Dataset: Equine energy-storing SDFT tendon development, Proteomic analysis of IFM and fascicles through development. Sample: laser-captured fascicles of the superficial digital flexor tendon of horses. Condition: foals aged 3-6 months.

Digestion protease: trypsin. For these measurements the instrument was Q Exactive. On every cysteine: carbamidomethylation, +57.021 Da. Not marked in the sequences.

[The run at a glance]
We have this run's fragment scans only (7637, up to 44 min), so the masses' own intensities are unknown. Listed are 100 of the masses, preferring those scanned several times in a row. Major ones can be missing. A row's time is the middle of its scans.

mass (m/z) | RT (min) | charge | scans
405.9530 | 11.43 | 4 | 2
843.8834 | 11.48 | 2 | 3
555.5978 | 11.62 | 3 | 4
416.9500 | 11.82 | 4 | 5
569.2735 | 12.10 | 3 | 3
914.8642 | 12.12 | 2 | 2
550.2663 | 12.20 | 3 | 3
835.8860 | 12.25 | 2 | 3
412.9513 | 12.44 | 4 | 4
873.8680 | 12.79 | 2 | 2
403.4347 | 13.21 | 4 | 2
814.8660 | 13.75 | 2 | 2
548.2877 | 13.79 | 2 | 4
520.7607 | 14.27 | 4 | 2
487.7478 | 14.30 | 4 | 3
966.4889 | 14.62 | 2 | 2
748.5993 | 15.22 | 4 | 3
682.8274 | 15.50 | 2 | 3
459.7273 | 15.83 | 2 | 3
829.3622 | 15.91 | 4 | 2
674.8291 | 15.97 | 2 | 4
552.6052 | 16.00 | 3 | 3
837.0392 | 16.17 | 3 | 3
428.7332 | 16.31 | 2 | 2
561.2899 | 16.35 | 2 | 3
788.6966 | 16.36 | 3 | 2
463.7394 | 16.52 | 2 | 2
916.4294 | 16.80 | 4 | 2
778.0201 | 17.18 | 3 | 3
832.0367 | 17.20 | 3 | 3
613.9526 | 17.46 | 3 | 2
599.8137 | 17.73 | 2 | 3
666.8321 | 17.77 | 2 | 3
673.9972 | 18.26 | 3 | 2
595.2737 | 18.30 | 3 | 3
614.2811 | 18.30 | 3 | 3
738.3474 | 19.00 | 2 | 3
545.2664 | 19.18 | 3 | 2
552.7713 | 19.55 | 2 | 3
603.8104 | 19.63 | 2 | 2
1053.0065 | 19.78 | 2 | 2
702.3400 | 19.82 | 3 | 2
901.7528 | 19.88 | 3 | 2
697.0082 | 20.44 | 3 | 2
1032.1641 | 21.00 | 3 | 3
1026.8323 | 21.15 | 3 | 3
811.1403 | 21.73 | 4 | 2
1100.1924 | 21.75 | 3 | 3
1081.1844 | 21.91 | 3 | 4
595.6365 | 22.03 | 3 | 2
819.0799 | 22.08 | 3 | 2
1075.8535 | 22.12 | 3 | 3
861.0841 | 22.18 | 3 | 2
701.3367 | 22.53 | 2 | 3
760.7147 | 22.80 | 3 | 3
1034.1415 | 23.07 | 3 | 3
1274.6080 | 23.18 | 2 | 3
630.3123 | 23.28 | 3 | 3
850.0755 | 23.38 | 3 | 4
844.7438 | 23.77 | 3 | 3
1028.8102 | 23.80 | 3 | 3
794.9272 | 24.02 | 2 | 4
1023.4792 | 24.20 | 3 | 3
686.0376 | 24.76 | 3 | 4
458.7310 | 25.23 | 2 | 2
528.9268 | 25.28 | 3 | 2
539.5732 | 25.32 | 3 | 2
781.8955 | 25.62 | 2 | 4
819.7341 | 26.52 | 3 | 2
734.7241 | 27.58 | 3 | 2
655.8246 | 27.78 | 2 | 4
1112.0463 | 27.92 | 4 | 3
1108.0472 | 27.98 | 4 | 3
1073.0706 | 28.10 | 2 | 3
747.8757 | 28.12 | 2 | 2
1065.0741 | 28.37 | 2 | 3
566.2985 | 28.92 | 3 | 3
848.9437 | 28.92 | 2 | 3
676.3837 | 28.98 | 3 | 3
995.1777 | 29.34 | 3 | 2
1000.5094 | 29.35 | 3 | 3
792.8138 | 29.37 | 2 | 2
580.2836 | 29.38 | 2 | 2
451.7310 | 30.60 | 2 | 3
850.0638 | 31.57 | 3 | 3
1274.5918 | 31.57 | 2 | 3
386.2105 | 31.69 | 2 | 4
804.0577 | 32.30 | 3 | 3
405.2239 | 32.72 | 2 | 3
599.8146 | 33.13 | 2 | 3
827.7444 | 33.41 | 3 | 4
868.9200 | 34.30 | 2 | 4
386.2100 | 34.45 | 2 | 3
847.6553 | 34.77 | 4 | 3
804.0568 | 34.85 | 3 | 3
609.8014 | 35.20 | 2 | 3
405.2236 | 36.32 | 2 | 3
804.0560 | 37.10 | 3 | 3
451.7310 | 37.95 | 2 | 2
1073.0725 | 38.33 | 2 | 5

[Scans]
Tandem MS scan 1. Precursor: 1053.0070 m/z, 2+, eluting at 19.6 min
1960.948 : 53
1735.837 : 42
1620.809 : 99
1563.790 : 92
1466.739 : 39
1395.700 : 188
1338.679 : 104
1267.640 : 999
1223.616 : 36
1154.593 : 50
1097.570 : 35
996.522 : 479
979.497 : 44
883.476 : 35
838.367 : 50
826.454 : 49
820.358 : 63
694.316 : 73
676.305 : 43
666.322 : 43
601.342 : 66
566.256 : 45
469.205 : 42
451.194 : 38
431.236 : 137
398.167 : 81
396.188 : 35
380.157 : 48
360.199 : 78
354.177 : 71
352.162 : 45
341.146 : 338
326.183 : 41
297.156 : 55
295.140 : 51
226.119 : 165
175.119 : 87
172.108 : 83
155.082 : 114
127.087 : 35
Identified fragments: 175.12: y1; 360.20: y3; 431.24: y4; 601.34: y6; 826.45: y8; 883.48: y9; 996.52: y10; 1097.57: y11; 1154.59: y12; 1267.64: y13; 1338.68: y14; 1395.70: y15; 1466.74: y16; 1563.79: y17; 1620.81: y18; 1735.84: y19; 1960.95: y22; 838.37: b11; 979.50: y10-17; 352.16: b5-18; 820.36: b11-18; 127.09: internal PG-28; 155.08: internal PG; 226.12: internal PQ; 297.16: internal PAGA; 341.15: internal PGAD; 396.19: internal P[+15.9949]GPQ; 398.17: internal PGADG
Proposed peptide: GSPGADGPAGAP[+15.9949]GTP[+15.9949]GPQGIAGQR 90%

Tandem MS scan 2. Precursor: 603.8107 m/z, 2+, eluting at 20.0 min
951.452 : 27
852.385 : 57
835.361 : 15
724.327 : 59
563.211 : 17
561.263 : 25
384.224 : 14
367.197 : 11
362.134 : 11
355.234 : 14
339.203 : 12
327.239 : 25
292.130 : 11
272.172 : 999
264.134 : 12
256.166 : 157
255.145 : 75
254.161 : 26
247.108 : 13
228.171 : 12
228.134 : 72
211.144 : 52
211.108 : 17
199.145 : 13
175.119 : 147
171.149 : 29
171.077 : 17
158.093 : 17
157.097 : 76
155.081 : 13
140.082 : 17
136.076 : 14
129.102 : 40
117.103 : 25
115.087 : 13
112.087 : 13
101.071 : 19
Identified fragments: 175.12: y1; 272.17: y2; 561.26: y5; 724.33: y6; 852.39: y7; 951.45: y8; 157.10: b2; 256.17: b3; 355.23: b4; 158.09: y1-17; 254.16: y2-18; 255.15: y2-17; 835.36: y7-17; 129.10: a2; 228.17: a3; 327.24: a4; 171.15: internal VV-28; 199.15: internal VV; 228.13: internal VQ; 264.13: internal QY-28; 292.13: internal QY; 384.22: internal GVVQ; 101.07: immonium Q; 112.09: immonium R-17; 136.08: immonium Y
Proposed peptide: VGVVQYSSDPR 99%

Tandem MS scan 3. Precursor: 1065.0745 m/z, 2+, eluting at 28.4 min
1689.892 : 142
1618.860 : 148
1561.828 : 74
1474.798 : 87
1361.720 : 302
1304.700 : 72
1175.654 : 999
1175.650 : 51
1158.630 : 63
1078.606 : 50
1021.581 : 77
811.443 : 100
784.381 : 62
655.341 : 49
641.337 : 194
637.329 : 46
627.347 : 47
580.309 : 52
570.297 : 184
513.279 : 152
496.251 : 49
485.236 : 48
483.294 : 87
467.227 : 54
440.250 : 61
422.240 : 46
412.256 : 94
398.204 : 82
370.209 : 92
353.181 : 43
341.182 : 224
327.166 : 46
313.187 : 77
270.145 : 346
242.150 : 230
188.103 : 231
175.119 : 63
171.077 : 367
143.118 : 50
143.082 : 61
Identified fragments: 175.12: y1; 513.28: y5; 570.30: y6; 641.34: y7; 811.44: y9; 1021.58: y11; 1078.61: y12; 1175.65: y13; 1304.70: y14; 1361.72: y15; 1474.80: y16; 1561.83: y17; 1618.86: y18; 1689.89: y19; 341.18: b4; 440.25: b5; 655.34: b8; 496.25: y5-17; 1158.63: y13-17; 422.24: b5-18; 637.33: b8-18; 143.12: a2; 313.19: a4; 412.26: a5; 627.35: a8; 143.08: internal P[+15.9949]G-28; 171.08: internal P[+15.9949]G; 242.15: internal GIA; 270.15: internal P[+15.9949]GV; 398.20: internal P[+15.9949]GVAG; 485.24: internal P[+15.9949]GVAGS
Proposed peptide: GLP[+15.9949]GVAGSLGEPGPLGIAGPP[+15.9949]GAR 65%; or other 35%

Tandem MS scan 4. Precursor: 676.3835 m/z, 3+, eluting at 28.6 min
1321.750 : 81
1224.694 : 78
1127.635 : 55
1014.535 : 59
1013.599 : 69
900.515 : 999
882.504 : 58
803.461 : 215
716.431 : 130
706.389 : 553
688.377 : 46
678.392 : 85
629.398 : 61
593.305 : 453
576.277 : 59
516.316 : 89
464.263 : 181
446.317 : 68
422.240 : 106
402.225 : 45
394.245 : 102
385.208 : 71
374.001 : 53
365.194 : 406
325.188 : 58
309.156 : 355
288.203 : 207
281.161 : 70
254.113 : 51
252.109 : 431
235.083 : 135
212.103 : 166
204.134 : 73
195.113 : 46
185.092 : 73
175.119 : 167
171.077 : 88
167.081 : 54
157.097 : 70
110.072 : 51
Identified fragments: 175.12: y1; 288.20: y2; 516.32: y4; 629.40: y5; 716.43: y6; 803.46: y7; 900.52: y8; 1013.60: y9; 1321.75: y12; 252.11: b2; 365.19: b3; 464.26: b4; 593.31: b5; 706.39: b6; 402.23: b7(2+); 1014.54: b9; 882.50: y8-18; 235.08: b2-17; 576.28: b5-17; 688.38: b6-18; 678.39: a6; 157.10: internal PS-28; 167.08: internal PS-18; 185.09: internal PS; 195.11: internal PP; 212.10: internal PN; 309.16: internal PPN; 325.19: internal PNL; 385.21: internal LPSS; 422.24: internal IPPN; 110.07: immonium H
Proposed peptide: NHLVEIPPNLPSSLVELR 99%

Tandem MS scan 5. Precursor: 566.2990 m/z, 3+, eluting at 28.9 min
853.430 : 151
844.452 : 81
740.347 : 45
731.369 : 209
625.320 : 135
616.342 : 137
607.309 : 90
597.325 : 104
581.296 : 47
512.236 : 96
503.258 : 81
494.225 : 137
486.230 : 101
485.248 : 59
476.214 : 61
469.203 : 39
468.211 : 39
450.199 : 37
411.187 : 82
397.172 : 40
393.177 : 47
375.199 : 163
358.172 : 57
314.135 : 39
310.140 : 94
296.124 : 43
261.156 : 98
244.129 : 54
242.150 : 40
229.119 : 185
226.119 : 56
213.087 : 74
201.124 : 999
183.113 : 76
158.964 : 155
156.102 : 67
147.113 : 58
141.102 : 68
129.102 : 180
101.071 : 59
Identified fragments: 147.11: y1; 261.16: y2; 375.20: y3; 503.26: y4; 616.34: y5; 731.37: y6; 844.45: y7; 229.12: b2; 740.35: b7; 853.43: b8; 129.10: y1-18; 244.13: y2-17; 358.17: y3-17; 485.25: y4-18; 486.23: y4-17; 201.12: a2; 213.09: internal PD; 242.15: internal LQ; 296.12: internal PDT-18; 310.14: internal PPD; 314.14: internal PDT; 411.19: internal PPDT; 512.24: internal PPDTT; 625.32: internal PPDTTL; 101.07: immonium Q
Proposed peptide: DLPPDTTLLDLQNNK 99%

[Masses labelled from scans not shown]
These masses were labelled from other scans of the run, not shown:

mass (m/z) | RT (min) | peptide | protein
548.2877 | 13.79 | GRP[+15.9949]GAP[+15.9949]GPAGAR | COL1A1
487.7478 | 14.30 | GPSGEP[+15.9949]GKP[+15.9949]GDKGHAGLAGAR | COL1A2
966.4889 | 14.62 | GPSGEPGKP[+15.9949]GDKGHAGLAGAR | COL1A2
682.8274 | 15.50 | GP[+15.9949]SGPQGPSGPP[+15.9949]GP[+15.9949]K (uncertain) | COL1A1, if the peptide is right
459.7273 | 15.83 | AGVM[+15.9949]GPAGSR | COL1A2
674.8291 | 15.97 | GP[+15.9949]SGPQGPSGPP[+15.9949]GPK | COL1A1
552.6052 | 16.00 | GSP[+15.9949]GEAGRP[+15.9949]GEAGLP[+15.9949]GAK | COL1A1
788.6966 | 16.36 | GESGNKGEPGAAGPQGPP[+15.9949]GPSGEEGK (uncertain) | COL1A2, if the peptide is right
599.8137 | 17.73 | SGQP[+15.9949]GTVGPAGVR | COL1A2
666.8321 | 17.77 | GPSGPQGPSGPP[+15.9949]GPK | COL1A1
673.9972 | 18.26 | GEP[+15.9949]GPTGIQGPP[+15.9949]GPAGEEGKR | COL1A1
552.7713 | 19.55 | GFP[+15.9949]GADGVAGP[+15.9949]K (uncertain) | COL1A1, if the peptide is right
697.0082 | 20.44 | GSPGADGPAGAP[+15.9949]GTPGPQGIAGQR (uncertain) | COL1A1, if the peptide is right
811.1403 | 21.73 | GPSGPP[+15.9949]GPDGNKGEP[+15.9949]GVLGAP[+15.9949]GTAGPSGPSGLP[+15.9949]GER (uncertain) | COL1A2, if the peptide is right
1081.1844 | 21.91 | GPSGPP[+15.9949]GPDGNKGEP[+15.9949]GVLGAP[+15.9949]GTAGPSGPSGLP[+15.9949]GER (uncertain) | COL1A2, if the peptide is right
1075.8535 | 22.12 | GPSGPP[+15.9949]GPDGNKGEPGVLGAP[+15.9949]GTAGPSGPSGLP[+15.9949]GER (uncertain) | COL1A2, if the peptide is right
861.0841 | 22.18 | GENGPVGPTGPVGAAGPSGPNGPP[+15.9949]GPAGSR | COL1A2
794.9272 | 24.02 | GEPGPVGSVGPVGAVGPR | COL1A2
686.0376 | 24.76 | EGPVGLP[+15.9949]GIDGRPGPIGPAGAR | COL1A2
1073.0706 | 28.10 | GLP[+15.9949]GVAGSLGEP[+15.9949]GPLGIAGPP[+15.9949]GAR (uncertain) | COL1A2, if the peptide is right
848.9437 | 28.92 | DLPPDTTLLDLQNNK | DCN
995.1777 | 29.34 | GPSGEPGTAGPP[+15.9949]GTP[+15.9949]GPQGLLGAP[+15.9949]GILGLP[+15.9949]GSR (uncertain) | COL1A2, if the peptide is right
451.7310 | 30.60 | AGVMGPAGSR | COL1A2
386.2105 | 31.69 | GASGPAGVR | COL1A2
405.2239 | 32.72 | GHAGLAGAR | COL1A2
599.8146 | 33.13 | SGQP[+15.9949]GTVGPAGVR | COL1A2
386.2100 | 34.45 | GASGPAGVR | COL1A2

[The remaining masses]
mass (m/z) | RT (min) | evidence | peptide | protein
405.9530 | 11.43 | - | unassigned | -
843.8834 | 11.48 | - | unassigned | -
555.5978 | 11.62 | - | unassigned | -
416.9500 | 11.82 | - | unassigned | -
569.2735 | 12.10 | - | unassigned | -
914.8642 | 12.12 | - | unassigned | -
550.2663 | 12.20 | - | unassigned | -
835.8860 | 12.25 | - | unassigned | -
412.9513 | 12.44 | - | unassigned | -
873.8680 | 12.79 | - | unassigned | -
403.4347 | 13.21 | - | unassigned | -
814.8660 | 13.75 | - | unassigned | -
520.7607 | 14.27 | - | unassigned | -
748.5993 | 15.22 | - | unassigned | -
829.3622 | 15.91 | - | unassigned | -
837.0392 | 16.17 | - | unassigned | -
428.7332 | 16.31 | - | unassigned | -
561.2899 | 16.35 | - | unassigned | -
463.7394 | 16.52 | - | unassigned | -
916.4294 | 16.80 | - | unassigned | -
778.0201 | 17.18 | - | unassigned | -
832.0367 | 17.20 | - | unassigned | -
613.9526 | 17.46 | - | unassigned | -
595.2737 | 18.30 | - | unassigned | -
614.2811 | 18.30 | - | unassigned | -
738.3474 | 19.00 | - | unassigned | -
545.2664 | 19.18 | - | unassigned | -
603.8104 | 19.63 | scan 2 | VGVVQYSSDPR | COL12A1
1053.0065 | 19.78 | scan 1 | GSPGADGPAGAP[+15.9949]GTP[+15.9949]GPQGIAGQR | COL1A1
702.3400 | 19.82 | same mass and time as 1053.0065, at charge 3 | GSPGADGPAGAP[+15.9949]GTP[+15.9949]GPQGIAGQR | COL1A1
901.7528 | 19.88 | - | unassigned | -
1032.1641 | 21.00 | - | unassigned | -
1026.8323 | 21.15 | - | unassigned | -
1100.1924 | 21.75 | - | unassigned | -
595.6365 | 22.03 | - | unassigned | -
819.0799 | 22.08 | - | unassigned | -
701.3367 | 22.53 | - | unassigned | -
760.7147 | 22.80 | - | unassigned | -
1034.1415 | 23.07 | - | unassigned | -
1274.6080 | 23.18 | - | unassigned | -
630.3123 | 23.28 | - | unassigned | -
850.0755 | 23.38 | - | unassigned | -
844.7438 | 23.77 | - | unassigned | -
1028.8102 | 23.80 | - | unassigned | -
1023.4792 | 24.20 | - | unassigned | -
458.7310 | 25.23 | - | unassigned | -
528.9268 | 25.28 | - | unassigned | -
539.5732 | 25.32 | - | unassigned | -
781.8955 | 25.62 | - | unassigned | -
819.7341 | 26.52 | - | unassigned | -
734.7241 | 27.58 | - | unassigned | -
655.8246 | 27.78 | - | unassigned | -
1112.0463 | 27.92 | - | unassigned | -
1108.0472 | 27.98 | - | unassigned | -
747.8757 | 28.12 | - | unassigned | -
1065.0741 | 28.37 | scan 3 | GLP[+15.9949]GVAGSLGEPGPLGIAGPP[+15.9949]GAR (uncertain) | COL1A2, if the peptide is right
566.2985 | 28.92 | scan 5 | DLPPDTTLLDLQNNK | DCN
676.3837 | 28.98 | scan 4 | NHLVEIPPNLPSSLVELR | BGN
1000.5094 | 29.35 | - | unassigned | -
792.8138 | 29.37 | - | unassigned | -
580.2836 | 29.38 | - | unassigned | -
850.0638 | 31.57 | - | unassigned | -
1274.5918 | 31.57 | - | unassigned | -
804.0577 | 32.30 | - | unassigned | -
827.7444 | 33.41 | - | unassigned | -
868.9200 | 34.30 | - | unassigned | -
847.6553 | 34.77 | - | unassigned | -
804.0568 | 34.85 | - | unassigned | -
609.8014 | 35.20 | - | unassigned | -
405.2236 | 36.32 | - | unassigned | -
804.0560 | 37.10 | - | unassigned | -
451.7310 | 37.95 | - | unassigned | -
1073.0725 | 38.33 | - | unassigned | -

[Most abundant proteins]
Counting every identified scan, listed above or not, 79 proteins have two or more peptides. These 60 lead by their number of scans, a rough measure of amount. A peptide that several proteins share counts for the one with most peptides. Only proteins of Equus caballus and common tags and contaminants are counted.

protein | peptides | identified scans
Collagen type I alpha 1 chain (COL1A1, A0A9L0RB71) | 94 | 678
Collagen type I alpha 2 chain (COL1A2, F6RTI8) | 78 | 484
Collagen alpha-1(XII) chain (COL12A1, A0A3Q2HPX3) | 95 | 130
Collagen alpha-3(VI) chain (COL6A3, A0A5F5PTP6) | 68 | 86
Vimentin (VIM, F7B5C4) | 35 | 49
Albumin (ALB, P35747) | 30 | 39
Decorin (DCN, O46542) | 19 | 28
Collagen alpha-1(XIV) chain (COL14A1, A0A9L0RD15) | 23 | 27
Collagen alpha-1(VI) chain (COL6A1, A0A3Q2KM06) | 19 | 26
Actin, cytoplasmic 1 (ACTB, P60708) | 15 | 23
Prelamin-A/C (LMNA, A0A9L0R6R8) | 19 | 21
Keratin, type I cytoskeletal 10 (KRT10, P13645, Homo sapiens), a common contaminant | 16 | 21
Collagen alpha-2(VI) chain (COL6A2, A0A9L0T114) | 18 | 20
Biglycan (BGN, O46403) | 13 | 18
Annexin (ANXA2, A0A9L0RJG1) | 15 | 16
Serotransferrin (TF, P27425) | 14 | 16
Tenascin XB (TNXB, A0A9L0RCA7) | 13 | 13
Keratin, type II cytoskeletal 1 (KRT1, P04264, Homo sapiens), a common contaminant | 12 | 12
Cartilage intermediate layer protein 2 (CILP2, F7CCP9) | 11 | 12
Fibromodulin (FMOD, A2Q126) | 6 | 12
Keratin, type II cytoskeletal 2 epidermal (KRT2, P35908, Homo sapiens), a common contaminant | 10 | 10
AHNAK nucleoprotein (AHNAK, A0A3Q2HJF2) | 9 | 9
Collagen type V alpha 2 chain (COL5A2, A0A9L0RVK7) | 8 | 9
Cartilage oligomeric matrix protein (COMP, F6U3D3) | 8 | 9
Mimecan (OGN, F6PVJ6) | 8 | 9
Basement membrane-specific heparan sulfate proteoglycan core protein (HSPG2, F7DMY7) | 8 | 8
Keratin, type I cytoskeletal 9 (KRT9, P35527, Homo sapiens), a common contaminant | 7 | 8
Elongation factor 1-alpha 1 (EEF1A1, A2Q0Z0) | 6 | 8
Immunoglobulin gamma 1 heavy chain constant region (IGHC1, Q95M34) | 6 | 8
Fibrillin-1 (FBN1, A0A9L0STN9) | 7 | 7
Keratocan (KERA, A0A3Q2H3R3) | 6 | 7
Fibronectin (FN1, Q28377) | 6 | 6
Collagen type II alpha 1 chain (COL2A1, A0A5F5PIB7) | 5 | 6
Tubulin beta chain (TUBB, A0A3Q2HLJ4) | 5 | 6
Proline and arginine rich end leucine rich repeat protein (PRELP, A0A5F5PMQ1) | 4 | 6
Annexin A1 (ANXA1, Q8HZM6) | 5 | 5
Annexin (ANXA5, A0A3Q2I5B6) | 5 | 5
Trypsin (P00761, Sus scrofa), a common contaminant | 4 | 5
Collagen type XI alpha 1 chain (COL11A1, A0A5F5PZG0) | 4 | 5
Histone H2B (H2AC8, A0A9L0R2L2) | 4 | 5
Galectin (A0A9L0RP68) | 4 | 5
Gelsolin (GSN, Q28372) | 4 | 4
Collagen type V alpha 1 chain (COL5A1, A0A5F5PRZ7) | 4 | 4
Thrombospondin-1 (THBS1, F6YR34) | 4 | 4
Thrombospondin-4 (THBS4, F7E0P3) | 4 | 4
Uncharacterized protein (F7ANC9) | 4 | 4
Procollagen C-endopeptidase enhancer (PCOLCE, F6WZ69) | 4 | 4
Caveolae associated protein 1 (CAVIN1, F7CS30) | 4 | 4
Glyceraldehyde-3-phosphate dehydrogenase (GAPDH, F6YV40) | 4 | 4
H2A clustered histone 19 (A0A9L0RJJ9) | 4 | 4
Histone H4 (A0A9L0RSJ9) | 4 | 4
Polyubiquitin-B (UBB, Q8MKD1) | 3 | 4
Ig-like domain-containing protein (H9GZT5) | 3 | 4
Tropomyosin alpha-4 chain (TPM4, P02561) | 3 | 3
Pyruvate kinase (PKM, A0A3Q2I196) | 3 | 3
phosphopyruvate hydratase (ENO1, A0A3Q2IEM4) | 3 | 3
Serpin family F member 1 (SERPINF1, A0A9L0TIY3) | 3 | 3
Tenomodulin (TNMD, Q95M14) | 3 | 3
Calmodulin 1 (CALM1, A0A3Q2HKL5) | 3 | 3
Heat shock protein family A (Hsp70) member 1B (HSPA1B, A0A9L0T578) | 3 | 3